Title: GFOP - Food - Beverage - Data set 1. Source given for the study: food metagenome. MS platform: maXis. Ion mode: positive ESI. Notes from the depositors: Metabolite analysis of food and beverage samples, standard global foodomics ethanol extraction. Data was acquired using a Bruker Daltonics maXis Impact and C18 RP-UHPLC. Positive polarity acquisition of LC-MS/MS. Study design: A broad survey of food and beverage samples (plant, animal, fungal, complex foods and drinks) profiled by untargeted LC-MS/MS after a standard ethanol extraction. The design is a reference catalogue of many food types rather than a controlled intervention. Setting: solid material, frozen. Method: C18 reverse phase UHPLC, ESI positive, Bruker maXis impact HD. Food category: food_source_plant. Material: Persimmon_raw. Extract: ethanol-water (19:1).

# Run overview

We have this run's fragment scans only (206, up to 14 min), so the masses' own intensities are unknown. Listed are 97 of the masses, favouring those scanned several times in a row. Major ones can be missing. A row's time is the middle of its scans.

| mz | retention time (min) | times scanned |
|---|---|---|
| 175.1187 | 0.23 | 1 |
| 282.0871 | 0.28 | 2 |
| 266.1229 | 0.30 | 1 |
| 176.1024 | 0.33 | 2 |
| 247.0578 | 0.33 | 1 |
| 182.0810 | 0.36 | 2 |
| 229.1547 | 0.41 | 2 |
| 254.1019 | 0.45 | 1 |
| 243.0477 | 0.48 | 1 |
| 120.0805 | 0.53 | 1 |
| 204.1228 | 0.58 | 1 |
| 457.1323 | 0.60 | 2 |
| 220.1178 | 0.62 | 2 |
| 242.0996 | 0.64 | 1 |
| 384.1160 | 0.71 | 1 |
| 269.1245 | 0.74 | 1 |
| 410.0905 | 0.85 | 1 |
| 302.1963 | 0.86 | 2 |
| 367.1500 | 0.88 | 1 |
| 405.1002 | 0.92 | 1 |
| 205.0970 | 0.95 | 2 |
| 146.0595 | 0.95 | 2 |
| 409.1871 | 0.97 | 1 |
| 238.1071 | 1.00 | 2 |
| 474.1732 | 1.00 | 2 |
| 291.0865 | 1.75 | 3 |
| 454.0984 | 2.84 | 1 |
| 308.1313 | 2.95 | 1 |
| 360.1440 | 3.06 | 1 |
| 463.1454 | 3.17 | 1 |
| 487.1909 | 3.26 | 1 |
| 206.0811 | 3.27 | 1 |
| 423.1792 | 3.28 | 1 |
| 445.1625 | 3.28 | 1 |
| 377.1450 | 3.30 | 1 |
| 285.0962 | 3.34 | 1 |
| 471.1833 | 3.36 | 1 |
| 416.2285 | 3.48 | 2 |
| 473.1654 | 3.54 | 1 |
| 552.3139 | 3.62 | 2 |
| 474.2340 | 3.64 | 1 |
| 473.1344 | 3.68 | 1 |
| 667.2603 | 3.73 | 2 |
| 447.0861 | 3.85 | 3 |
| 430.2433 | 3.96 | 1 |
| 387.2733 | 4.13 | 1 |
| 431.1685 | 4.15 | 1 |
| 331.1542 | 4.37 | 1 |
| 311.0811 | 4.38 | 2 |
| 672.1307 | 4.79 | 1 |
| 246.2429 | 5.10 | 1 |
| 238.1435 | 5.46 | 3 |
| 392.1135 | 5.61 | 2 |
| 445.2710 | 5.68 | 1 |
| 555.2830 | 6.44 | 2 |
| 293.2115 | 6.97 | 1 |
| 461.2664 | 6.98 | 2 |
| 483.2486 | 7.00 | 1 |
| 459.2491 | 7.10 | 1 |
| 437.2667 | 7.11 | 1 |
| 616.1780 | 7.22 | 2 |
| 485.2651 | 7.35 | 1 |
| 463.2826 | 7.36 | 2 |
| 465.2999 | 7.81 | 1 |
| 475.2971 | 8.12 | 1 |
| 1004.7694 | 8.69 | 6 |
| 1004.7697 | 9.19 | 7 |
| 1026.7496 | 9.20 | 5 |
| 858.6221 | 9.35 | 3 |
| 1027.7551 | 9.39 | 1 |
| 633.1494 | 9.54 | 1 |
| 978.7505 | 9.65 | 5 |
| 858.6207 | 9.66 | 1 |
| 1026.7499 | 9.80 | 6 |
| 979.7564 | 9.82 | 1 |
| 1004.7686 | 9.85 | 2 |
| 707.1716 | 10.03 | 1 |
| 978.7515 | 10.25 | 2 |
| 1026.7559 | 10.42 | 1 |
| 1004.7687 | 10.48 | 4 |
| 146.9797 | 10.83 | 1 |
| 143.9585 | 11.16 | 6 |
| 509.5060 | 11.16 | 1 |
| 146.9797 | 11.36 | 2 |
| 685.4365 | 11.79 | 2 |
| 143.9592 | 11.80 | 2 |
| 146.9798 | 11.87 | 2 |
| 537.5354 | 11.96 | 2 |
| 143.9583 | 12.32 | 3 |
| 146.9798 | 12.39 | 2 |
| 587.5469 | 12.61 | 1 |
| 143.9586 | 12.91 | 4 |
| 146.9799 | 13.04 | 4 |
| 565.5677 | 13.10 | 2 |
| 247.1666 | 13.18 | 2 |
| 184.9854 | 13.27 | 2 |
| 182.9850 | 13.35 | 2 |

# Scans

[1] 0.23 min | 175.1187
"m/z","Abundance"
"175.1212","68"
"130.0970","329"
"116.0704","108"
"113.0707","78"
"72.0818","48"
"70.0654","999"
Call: Likely Arginine, NC(N)=NCCCC(N)C(=O)O (C6H14N4O2, [M+H]+). Estimated probability 0.84. Class: Carboxylic acids and derivatives.
Candidates for C6H14N4O2 [M+H]+, with the chance of each:
- Arginine, NC(N)=NCCCC(N)C(=O)O, p=84%
- none of these, p=16%
Assigned peaks:
- 130.0970 C5H12N3O+ (CH3NO lost)
- 116.0704 C5H10NO2+ from *CCCC(N)C(=O)O
- 113.0707 C5H9N2O+ (CH6N2O lost)
- 70.0654 C4H8N+ (C2H7N3O2 lost)

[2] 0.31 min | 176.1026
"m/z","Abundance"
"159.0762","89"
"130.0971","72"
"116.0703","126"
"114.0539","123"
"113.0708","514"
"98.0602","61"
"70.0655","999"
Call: Level 2: Citrulline | C6H13N3O3 | [M+H]+ | NC(=O)NCCCC(N)C(=O)O.
Assigned peaks:
- 159.0762 C6H11N2O3+ (NH3 lost)
- 116.0703 C5H10NO2+ from *CCCC(N)C(=O)O
- 114.0539 C5H8NO2+ (CH6N2O lost)
- 113.0708 C5H9N2O+ (CH5NO2 lost)
- 70.0655 C4H8N+ (C2H6N2O3 lost)

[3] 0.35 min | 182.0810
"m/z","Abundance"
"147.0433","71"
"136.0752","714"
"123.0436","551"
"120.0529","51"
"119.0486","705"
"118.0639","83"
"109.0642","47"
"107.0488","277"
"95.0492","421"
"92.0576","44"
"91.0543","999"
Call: [M+H]+, C9H11NO3, NC(Cc1ccc(O)cc1)C(=O)O, Tyrosine [level 2].
Assigned peaks:
- 147.0433 C9H7O2+ (H2O + NH3 lost)
- 136.0752 C8H10NO+ tyrosine immonium
- 123.0436 C7H7O2+ (C2H5NO lost)
- 119.0486 C8H7O+ (CH5NO2 lost)
- 118.0639 C8H8N+ (CH2O2 + H2O lost)
- 109.0642 C7H9O+ from *Cc1ccc(O)cc1
- 107.0488 C7H7O+ hydroxybenzyl
- 95.0492 C6H7O+ from *c1ccc(O)cc1
- 91.0543 C7H7+ benzyl/tropylium

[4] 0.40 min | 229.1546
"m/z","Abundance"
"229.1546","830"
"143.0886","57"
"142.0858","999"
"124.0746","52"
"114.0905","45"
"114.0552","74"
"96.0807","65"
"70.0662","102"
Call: [M]+ of C11H21N2O3; best candidate, uncertain: Tmap, CC(C(=O)N1CCCC1C(=O)[O-])[N+](C)(C)C. Estimated probability 0.69.
Candidates, with the chance of each:
- Tmap, CC(C(=O)N1CCCC1C(=O)[O-])[N+](C)(C)C as [M]+, p=69%
- C[N+](C)(C)CCC(=O)N1CCCC1C(=O)O as [M]+ (in silico), p=3%
- none of these, p=28%
Assigned peaks:
- 229.1546 C11H21N2O3+ precursor
- 142.0858 C7H12NO2+ (C4H9NO lost)
- 124.0746 C7H10NO+ (C4H11NO2 lost)
- 114.0905 C6H12NO+ (C5H9NO2 lost)
- 114.0552 C5H8NO2+ (C6H13NO lost)
- 96.0807 C6H10N+ (C5H11NO3 lost)

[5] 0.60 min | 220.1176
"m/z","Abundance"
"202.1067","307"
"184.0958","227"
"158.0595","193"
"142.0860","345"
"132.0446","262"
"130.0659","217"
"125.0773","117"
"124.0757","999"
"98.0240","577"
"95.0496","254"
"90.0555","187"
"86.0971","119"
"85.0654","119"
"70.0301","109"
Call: [M+H]+ of C9H17NO5: pantothenic acid, CC(C)(CO)C(O)C(=O)NCCC(=O)O. Estimated probability 0.92.
Candidates for C9H17NO5 [M+H]+, with the chance of each:
- pantothenic acid, CC(C)(CO)C(O)C(=O)NCCC(=O)O, p=92%
- none of these, p=8%
Assigned peaks:
- 202.1067 C9H16NO4+ (H2O lost)
- 184.0958 C9H14NO3+ (2 H2O lost)
- 142.0860 C7H12NO2+ (C2H6O3 lost)
- 132.0446 C8H6NO+
- 124.0757 C7H10NO+
- 98.0240 C4H4NO2+
- 95.0496 C6H7O+
- 90.0555 C3H8NO2+ (C6H10O3 lost)
- 86.0971 C5H12N+ (C4H6O5 lost)
- 85.0654 C5H9O+ (C4H9NO4 lost)

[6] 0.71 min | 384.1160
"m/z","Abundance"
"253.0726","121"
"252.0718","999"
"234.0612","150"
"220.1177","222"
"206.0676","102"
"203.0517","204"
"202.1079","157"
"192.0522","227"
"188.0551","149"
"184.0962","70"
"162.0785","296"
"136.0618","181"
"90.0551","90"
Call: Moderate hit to S-N6-succinyladenosine, O=C(O)CC(Nc1ncnc2c1ncn2C1OC(CO)C(O)C1O)C(=O)O; C14H17N5O8 as [M+H]+. The formula is firmer than the structure.
Assigned peaks:
- 252.0718 C9H10N5O4+ (C5H8O4 lost)
- 234.0612 C9H8N5O3+ (C5H10O5 lost)
- 206.0676 C8H8N5O2+ (C6H10O6 lost)
- 192.0522 C9H8N2O3+•
- 188.0551 C7H10NO5+ (C7H8N4O3 lost)
- 162.0785 C9H10N2O+•
- 136.0618 C5H6N5+

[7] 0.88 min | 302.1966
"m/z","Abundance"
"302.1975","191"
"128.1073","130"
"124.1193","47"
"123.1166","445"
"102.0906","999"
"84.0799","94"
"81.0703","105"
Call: [M+H]+ of C15H27NO5; best candidate, uncertain: CC1(C)CC(OC(=O)CCC(=O)O)CC(C)(C)N1CCO. Estimated probability 0.66.
Candidates for C15H27NO5 [M+H]+, with the chance of each:
- CC1(C)CC(OC(=O)CCC(=O)O)CC(C)(C)N1CCO, p=66%
- CC1(C)CC(O)CC(C)(C)N1CCOC(=O)CCC(=O)O, p=5%
- CCON1C(C)(C)CC(OC(=O)CCC(=O)O)CC1(C)C, p=4%
- CC(O)N1C(C)(C)CC(OC(=O)CCC(=O)O)CC1(C)C, p=3%
- none of these, p=22%
Assigned peaks:
- 302.1975 C15H28NO5+ precursor
- 128.1073 C7H14NO+ (C8H14O4 lost)
- 123.1166 C9H15+ (C6H13NO5 lost)
- 102.0906 C5H12NO+
- 84.0799 C5H10N+
- 81.0703 C6H9+

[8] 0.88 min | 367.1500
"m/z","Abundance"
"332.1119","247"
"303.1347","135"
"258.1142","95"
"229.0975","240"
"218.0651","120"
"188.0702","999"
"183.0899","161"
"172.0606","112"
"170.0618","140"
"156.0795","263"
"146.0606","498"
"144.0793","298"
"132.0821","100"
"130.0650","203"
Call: [M+H]+ of C17H22N2O7; best candidate, uncertain: 1-beta-D-Glucopyranosyl-L-tryptophan, NC(Cc1cn(C2OC(CO)C(O)C(O)C2O)c2ccccc12)C(=O)O. This scan alone may not settle the call. Estimated probability 0.50.
Candidates for C17H22N2O7 [M+H]+, with the chance of each:
- 1-beta-D-Glucopyranosyl-L-tryptophan, NC(Cc1cn(C2OC(CO)C(O)C(O)C2O)c2ccccc12)C(=O)O, p=50%
- NC(Cc1c[nH]c2ccccc12)C(=O)OC1C(O)OC(CO)C(O)C1O, p=6%
- Tryptophan 2-C-mannoside, NC(Cc1c(C2OC(CO)C(O)C(O)C2O)[nH]c2ccccc12)C(=O)O, p=5%
- none of these, p=39%
Assigned peaks:
- 332.1119 C17H18NO6+ (H2O + NH3 lost)
- 229.0975 C13H13N2O2+ (C4H10O5 lost)
- 218.0651 C8H12NO6+ (C9H11NO lost)
- 188.0702 C11H10NO2+ (C6H13NO5 lost)
- 172.0606 C7H10NO4+ (C10H13NO3 lost)
- 156.0795 C11H10N+
- 146.0606 C9H8NO+
- 130.0650 C9H8N+

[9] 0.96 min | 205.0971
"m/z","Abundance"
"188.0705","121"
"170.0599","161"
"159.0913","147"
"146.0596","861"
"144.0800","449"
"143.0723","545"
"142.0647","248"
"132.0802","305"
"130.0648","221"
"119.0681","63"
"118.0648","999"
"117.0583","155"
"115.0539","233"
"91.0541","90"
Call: Neutral formula C11H12N2O2 ([M+H]+); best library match Tryptophan, SMILES NC(Cc1c[nH]c2ccccc12)C(=O)O.
Assigned peaks:
- 188.0705 C11H10NO2+ (NH3 lost)
- 170.0599 C11H8NO+ (H2O + NH3 lost)
- 159.0913 C10H11N2+ tryptophan immonium
- 146.0596 C9H8NO+ (C2H5NO lost)
- 144.0800 C10H10N+ (CH3NO2 lost)
- 143.0723 C10H9N+•
- 142.0647 C10H8N+ (CH5NO2 lost)
- 132.0802 C9H10N+ from *Cc1c[nH]c2ccccc12
- 130.0648 C9H8N+ indolylmethyl (quinolinium)
- 118.0648 C8H8N+ from *c1c[nH]c2ccccc12
- 115.0539 C9H7+ (C2H6N2O2 lost)
- 91.0541 C7H7+ (C4H6N2O2 lost)

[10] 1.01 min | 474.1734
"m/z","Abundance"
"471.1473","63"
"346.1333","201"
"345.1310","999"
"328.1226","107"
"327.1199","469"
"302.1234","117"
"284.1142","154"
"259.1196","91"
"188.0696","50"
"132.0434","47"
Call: Likely Folinic acid, Nc1nc(=O)c2c([nH]1)NCC(CNc1ccc(C(=O)NC(CCC(=O)O)C(=O)O)cc1)N2C=O (C20H23N7O7, [M+H]+). Estimated probability 0.75. Class: Carboxylic acids and derivatives.
Candidates for C20H23N7O7 [M+H]+, with the chance of each:
- Folinic acid, Nc1nc(=O)c2c([nH]1)NCC(CNc1ccc(C(=O)NC(CCC(=O)O)C(=O)O)cc1)N2C=O, p=75%
- CN1C(=O)c2nc(N)nc(=O)n2CC1CNc1ccc(C(=O)NC(CCC(=O)O)C(=O)O)cc1, p=5%
- 10-Formyltetrahydrofolate, Nc1nc2c(c(=O)[nH]1)NC(CN(C=O)c1ccc(C(=O)NC(CCC(=O)O)C(=O)O)cc1)CN2, p=3%
- none of these, p=17%
Assigned peaks:
- 327.1199 C15H15N6O3+ from *C(=O)c1ccc(NCC2CNc3[nH]c(N)nc(=O)c3N2C=O)cc1
- 284.1142 C14H14N5O2+ (C6H10N2O5 lost)
- 188.0696 C11H10NO2+
- 132.0434 C8H6NO+

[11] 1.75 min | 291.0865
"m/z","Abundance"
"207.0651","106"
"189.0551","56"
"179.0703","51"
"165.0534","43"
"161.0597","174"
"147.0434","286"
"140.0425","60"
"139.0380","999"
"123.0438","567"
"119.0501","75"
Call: Neutral formula C15H14O6 ([M+H]+); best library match epicatechin, SMILES Oc1cc(O)c2c(c1)OC(c1ccc(O)c(O)c1)C(O)C2. Ambiguous: 3`,4,4`,5,7-Pentahydroxyflavan (Oc1cc(O)c2c(c1)OC(c1ccc(O)c(O)c1)CC2O) fits too.
Assigned peaks:
- 207.0651 C11H11O4+ (C4H4O2 lost)
- 179.0703 C10H11O3+ (C5H4O3 lost)
- 165.0534 C9H9O3+ (C6H6O3 lost)
- 161.0597 C10H9O2+ (C5H6O4 lost)
- 147.0434 C9H7O2+ (C6H8O4 lost)
- 139.0380 C7H7O3+ (C8H8O3 lost)
- 123.0438 C7H7O2+ (C8H8O4 lost)

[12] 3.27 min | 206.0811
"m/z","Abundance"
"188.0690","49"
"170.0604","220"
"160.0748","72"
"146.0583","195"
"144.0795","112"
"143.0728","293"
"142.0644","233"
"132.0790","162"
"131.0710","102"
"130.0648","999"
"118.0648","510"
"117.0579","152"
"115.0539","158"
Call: Neutral formula C11H11NO3 ([M+H]+); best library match Indolelactic acid, SMILES O=C(O)C(O)Cc1c[nH]c2ccccc12.
Assigned peaks:
- 170.0604 C11H8NO+ (2 H2O lost)
- 160.0748 C10H10NO+ (CH2O2 lost)
- 144.0795 C10H10N+ (CH2O3 lost)
- 143.0728 C10H9N+•
- 142.0644 C10H8N+ (CH2O2 + H2O lost)
- 130.0648 C9H8N+ indolylmethyl (quinolinium)
- 118.0648 C8H8N+ from *c1c[nH]c2ccccc12
- 117.0579 C8H7N+•
- 115.0539 C9H7+ (C2H5NO3 lost)

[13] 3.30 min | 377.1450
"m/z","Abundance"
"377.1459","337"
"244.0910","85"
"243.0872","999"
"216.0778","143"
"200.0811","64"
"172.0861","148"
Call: Putatively Riboflavin (C17H20N4O6, [M+H]+): C(O)(Cn1c2nc(=O)[nH]c(=O)c-2nc2cc(C)c(C)cc21)C(O)C(O)CO.
Assigned peaks:
- 377.1459 C17H21N4O6+ precursor
- 243.0872 C12H11N4O2+ from *n1c2nc(=O)[nH]c(=O)c-2nc2cc(C)c(C)cc21
- 200.0811 C11H10N3O+ (C6H11NO5 lost)
- 172.0861 C10H10N3+

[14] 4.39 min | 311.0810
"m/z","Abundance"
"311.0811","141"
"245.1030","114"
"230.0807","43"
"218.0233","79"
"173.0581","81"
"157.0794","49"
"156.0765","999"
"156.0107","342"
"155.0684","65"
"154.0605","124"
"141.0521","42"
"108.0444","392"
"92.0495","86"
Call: Likely Sulfadimethoxine, COc1cc(NS(=O)(=O)c2ccc(N)cc2)nc(OC)n1 (C12H14N4O4S, [M+H]+). Estimated probability 0.79.
Candidates for C12H14N4O4S [M+H]+, with the chance of each:
- Sulfadimethoxine, COc1cc(NS(=O)(=O)c2ccc(N)cc2)nc(OC)n1, p=79%
- sulphamoprine, COc1cc(OC)nc(NS(=O)(=O)c2ccc(N)cc2)n1, p=9%
- Sulfadoxine, COc1ncnc(NS(=O)(=O)c2ccc(N)cc2)c1OC, p=5%
- none of these, p=7%
Assigned peaks:
- 311.0811 C12H15N4O4S+ precursor
- 245.1030 C12H13N4O2+ (H2O2S lost)
- 218.0233 C6H8N3O4S+ from *S(=O)(=O)Nc1cc(OC)nc(OC)n1
- 156.0765 C6H10N3O2+ from *Nc1cc(OC)nc(OC)n1
- 156.0107 C6H6NO2S+ from *S(=O)(=O)c1ccc(N)cc1
- 154.0605 C6H8N3O2+ from *Nc1cc(OC)nc(OC)n1
- 108.0444 C6H6NO+
- 92.0495 C6H6N+ from *c1ccc(N)cc1

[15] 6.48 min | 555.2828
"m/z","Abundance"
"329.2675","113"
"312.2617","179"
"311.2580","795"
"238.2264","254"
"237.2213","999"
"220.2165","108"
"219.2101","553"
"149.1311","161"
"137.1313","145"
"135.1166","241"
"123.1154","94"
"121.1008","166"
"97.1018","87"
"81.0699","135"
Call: A weak lead: SQMG 16:1, C25H46O11S, [M+H]+. Estimated probability 0.68.
Assigned peaks:
- 329.2675 C19H37O4+
- 311.2580 C19H35O3+
- 237.2213 C16H29O+
- 219.2101 C16H27+
- 149.1311 C11H17+
- 137.1313 C10H17+
- 135.1166 C10H15+
- 121.1008 C9H13+
- 97.1018 C7H13+
- 81.0699 C6H9+

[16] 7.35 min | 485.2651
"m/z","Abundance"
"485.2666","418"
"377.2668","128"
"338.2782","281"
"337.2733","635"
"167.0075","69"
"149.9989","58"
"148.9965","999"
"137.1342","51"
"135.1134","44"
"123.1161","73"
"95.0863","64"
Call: Tentatively CCCCCC=CCC=CCCCCCCCC(=O)OCC(O)COP(=O)(O)OCC or a related isomer (C23H43O7P, [M+Na]+). Estimated probability 0.52.
Candidates for C23H43O7P [M+Na]+, with the chance of each:
- CCCCCC=CCC=CCCCCCCCC(=O)OCC(O)COP(=O)(O)OCC, p=35%
- CCCCCC=CCC=CCCCCCCCC(=O)OCC(O)COP(=O)(OC)OC (in silico), p=7%
- none of these, p=58%
Assigned peaks:
- 485.2666 C23H43NaO7P+ precursor
- 337.2733 C21H37O3+ (C2H6NaO4P lost)
- 167.0075 C2H9NaO5P+
- 148.9965 C2H7NaO4P+
- 123.1161 C9H15+

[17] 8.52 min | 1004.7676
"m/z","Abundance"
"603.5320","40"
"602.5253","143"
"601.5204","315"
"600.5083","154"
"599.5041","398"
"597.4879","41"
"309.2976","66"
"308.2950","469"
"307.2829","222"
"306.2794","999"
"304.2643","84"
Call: Likely formula C59H106NO9P ([M+H]+, ion C59H107NO9P+). Estimated probability 0.94.
Assigned peaks:
- 603.5320 C39H71O4+
- 601.5204 C42H67NO+•
- 599.5041 C39H67O4+
- 597.4879 C39H65O4+
- 308.2950 C20H38NO+
- 306.2794 C20H36NO+

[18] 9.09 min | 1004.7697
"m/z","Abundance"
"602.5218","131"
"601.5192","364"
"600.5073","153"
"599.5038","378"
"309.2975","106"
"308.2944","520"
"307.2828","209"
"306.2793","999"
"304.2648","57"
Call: Likely formula C59H106NO9P ([M+H]+, ion C59H107NO9P+). Estimated probability 0.94.
Assigned peaks:
- 601.5192 C39H69O4+
- 599.5038 C39H67O4+
- 308.2944 C20H38NO+
- 306.2793 C20H36NO+

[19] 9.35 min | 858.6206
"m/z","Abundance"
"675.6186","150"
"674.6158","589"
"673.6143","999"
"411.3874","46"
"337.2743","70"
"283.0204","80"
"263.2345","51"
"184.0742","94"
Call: Fragments are those of a phosphatidylserine. Mass fits PS 41:2, C47H88NO10P, as [M+H]+.
Assigned peaks:
- 283.0204 C8H12O9P+

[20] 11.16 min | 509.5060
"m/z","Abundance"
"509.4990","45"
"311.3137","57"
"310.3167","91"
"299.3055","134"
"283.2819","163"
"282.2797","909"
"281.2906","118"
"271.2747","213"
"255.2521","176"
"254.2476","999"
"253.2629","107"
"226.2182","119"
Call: Tentatively N-[2-(tetradecanoylamino)ethyl]hexadecanamide, CCCCCCCCCCCCCCCC(=O)NCCNC(=O)CCCCCCCCCCCCC or a related isomer (C32H64N2O2, [M+H]+).

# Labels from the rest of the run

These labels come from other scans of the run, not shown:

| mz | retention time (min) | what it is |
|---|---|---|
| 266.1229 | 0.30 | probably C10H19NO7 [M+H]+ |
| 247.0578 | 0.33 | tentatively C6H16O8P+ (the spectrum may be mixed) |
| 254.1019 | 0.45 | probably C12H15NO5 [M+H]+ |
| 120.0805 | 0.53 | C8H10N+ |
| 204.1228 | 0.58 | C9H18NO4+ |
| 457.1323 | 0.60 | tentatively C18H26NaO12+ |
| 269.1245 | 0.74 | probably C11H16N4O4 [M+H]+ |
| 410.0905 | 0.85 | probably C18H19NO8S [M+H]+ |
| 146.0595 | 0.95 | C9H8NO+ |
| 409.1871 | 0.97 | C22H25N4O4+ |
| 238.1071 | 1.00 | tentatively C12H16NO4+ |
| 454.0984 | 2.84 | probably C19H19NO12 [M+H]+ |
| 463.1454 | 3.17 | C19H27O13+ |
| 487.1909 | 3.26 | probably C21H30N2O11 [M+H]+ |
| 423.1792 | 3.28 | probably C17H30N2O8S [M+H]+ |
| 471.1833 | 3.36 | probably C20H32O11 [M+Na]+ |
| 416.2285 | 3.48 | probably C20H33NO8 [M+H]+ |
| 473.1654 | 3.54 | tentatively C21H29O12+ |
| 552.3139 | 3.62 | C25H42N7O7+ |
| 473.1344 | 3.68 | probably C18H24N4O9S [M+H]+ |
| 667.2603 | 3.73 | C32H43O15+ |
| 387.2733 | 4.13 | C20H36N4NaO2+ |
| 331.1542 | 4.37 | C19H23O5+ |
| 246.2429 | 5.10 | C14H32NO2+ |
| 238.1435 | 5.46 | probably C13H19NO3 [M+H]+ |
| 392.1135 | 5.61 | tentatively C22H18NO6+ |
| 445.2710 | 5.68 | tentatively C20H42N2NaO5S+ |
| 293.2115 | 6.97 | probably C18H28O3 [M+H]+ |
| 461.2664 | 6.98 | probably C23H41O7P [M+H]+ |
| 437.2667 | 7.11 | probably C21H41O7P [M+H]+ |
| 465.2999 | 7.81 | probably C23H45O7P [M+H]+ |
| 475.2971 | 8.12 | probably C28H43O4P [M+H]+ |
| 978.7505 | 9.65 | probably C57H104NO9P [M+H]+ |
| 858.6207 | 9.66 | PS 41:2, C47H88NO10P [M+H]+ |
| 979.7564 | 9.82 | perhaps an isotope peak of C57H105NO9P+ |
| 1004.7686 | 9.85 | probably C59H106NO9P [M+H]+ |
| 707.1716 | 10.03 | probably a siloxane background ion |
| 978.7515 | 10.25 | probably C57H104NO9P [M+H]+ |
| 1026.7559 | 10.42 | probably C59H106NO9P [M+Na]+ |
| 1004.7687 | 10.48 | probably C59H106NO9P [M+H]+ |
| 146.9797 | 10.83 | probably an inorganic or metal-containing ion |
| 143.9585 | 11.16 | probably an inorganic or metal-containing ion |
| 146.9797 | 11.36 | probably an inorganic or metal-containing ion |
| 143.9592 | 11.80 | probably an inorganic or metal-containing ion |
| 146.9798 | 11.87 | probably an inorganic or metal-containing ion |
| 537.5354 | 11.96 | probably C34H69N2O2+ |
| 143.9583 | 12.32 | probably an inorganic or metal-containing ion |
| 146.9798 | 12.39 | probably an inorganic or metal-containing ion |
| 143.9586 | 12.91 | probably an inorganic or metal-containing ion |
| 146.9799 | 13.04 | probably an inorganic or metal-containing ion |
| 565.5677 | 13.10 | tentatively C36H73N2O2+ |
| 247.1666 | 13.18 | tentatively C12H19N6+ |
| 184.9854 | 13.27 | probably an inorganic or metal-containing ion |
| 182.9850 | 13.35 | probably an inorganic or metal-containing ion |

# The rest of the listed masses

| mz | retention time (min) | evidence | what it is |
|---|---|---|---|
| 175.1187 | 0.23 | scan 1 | likely Arginine, C6H14N4O2 [M+H]+ |
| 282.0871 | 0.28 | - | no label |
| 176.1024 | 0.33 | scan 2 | putatively Citrulline, C6H13N3O3 [M+H]+ |
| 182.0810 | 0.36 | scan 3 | putatively Tyrosine, C9H11NO3 [M+H]+ |
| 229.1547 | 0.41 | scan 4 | tentatively Tmap, C11H21N2O3 [M]+ |
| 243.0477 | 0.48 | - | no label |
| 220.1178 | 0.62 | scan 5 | pantothenic acid, C9H17NO5 [M+H]+ |
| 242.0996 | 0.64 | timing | probably [M+Na]+ of the molecule that gives 220.1178 (pantothenic acid) |
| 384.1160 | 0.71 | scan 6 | tentatively S-N6-succinyladenosine or an isomer, C14H17N5O8 [M+H]+ |
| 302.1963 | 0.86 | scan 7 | tentatively CC1(C)CC(OC(=O)CCC(=O)O)CC(C)(C)N1CCO, C15H27NO5 [M+H]+, usually a lab contaminant |
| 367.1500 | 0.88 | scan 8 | tentatively 1-beta-D-Glucopyranosyl-L-tryptophan, C17H22N2O7 [M+H]+ |
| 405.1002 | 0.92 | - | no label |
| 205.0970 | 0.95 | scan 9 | putatively Tryptophan, C11H12N2O2 [M+H]+ |
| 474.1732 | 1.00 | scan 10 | likely Folinic acid, C20H23N7O7 [M+H]+ |
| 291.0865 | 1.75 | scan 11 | putatively epicatechin or an isomer, C15H14O6 [M+H]+ |
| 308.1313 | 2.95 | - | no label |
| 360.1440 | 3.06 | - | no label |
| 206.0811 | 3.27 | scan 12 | putatively Indolelactic acid, C11H11NO3 [M+H]+ |
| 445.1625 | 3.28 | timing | probably [M+Na]+ of the molecule that gives 423.1792 (C17H30N2O8S) |
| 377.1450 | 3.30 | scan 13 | putatively Riboflavin, C17H20N4O6 [M+H]+ |
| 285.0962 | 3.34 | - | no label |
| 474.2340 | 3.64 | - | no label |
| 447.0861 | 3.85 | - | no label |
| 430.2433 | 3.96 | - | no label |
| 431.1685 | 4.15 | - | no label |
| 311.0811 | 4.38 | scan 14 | likely Sulfadimethoxine, C12H14N4O4S [M+H]+, often an added standard |
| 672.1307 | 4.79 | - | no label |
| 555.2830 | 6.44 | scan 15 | tentatively SQMG 16:1, C25H46O11S [M+H]+ |
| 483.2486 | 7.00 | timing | probably [M+Na]+ of the molecule that gives 461.2664 (C23H41O7P) |
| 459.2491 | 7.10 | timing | probably [M+Na]+ of the molecule that gives 437.2667 (C21H41O7P) |
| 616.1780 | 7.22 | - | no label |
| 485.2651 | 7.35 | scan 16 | tentatively CCCCCC=CCC=CCCCCCCCC(=O)OCC(O)COP(=O)(O)OCC or an isomer, C23H43O7P [M+Na]+ |
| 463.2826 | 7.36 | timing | probably [M+H]+ of the molecule that gives 485.2651 (tentatively CCCCCC=CCC=CCCCCCCCC(=O)OCC(O)COP(=O)(O)OCC or an isomer) |
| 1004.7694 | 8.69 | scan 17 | probably C59H106NO9P [M+H]+ |
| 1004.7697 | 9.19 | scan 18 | probably C59H106NO9P [M+H]+ |
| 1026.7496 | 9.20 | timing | probably [M+Na]+ of the molecule that gives 1004.7697 (C59H106NO9P) |
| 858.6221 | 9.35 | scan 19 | PS 41:2, C47H88NO10P [M+H]+ |
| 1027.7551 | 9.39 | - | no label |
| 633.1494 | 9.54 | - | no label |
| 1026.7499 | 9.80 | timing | probably [M+Na]+ of the molecule that gives 1004.7686 (C59H106NO9P) |
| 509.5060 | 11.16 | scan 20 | tentatively N-[2-(tetradecanoylamino)ethyl]hexadecanamide or an isomer, C32H64N2O2 [M+H]+, usually a lab contaminant |
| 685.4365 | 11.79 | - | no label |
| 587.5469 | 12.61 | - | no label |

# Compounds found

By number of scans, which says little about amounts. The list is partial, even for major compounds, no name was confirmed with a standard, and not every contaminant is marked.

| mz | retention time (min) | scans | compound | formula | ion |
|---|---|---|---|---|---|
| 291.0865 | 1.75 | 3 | putatively epicatechin or an isomer | C15H14O6 | [M+H]+ |
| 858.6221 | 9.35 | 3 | PS 41:2 | C47H88NO10P | [M+H]+ |
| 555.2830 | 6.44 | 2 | tentatively SQMG 16:1 | C25H46O11S | [M+H]+ |
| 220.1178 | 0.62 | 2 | pantothenic acid | C9H17NO5 | [M+H]+ |
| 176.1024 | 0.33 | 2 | putatively Citrulline | C6H13N3O3 | [M+H]+ |
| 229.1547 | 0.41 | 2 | tentatively Tmap | C11H21N2O3 | [M]+ |
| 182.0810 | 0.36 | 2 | putatively Tyrosine | C9H11NO3 | [M+H]+ |
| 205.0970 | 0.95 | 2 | putatively Tryptophan | C11H12N2O2 | [M+H]+ |
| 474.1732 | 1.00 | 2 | likely Folinic acid | C20H23N7O7 | [M+H]+ |
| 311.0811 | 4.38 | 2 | likely Sulfadimethoxine, often an added standard | C12H14N4O4S | [M+H]+ |
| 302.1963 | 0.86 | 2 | tentatively CC1(C)CC(OC(=O)CCC(=O)O)CC(C)(C)N1CCO, usually a lab contaminant | C15H27NO5 | [M+H]+ |
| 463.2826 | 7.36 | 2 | tentatively CCCCCC=CCC=CCCCCCCCC(=O)OCC(O)COP(=O)(O)OCC or an isomer | C23H43O7P | probably [M+H]+ |
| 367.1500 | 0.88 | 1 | tentatively 1-beta-D-Glucopyranosyl-L-tryptophan | C17H22N2O7 | [M+H]+ |
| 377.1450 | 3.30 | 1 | putatively Riboflavin | C17H20N4O6 | [M+H]+ |
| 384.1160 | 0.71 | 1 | tentatively S-N6-succinyladenosine or an isomer | C14H17N5O8 | [M+H]+ |
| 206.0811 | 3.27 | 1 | putatively Indolelactic acid | C11H11NO3 | [M+H]+ |
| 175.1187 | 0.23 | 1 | likely Arginine | C6H14N4O2 | [M+H]+ |
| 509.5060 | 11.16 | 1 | tentatively N-[2-(tetradecanoylamino)ethyl]hexadecanamide or an isomer, usually a lab contaminant | C32H64N2O2 | [M+H]+ |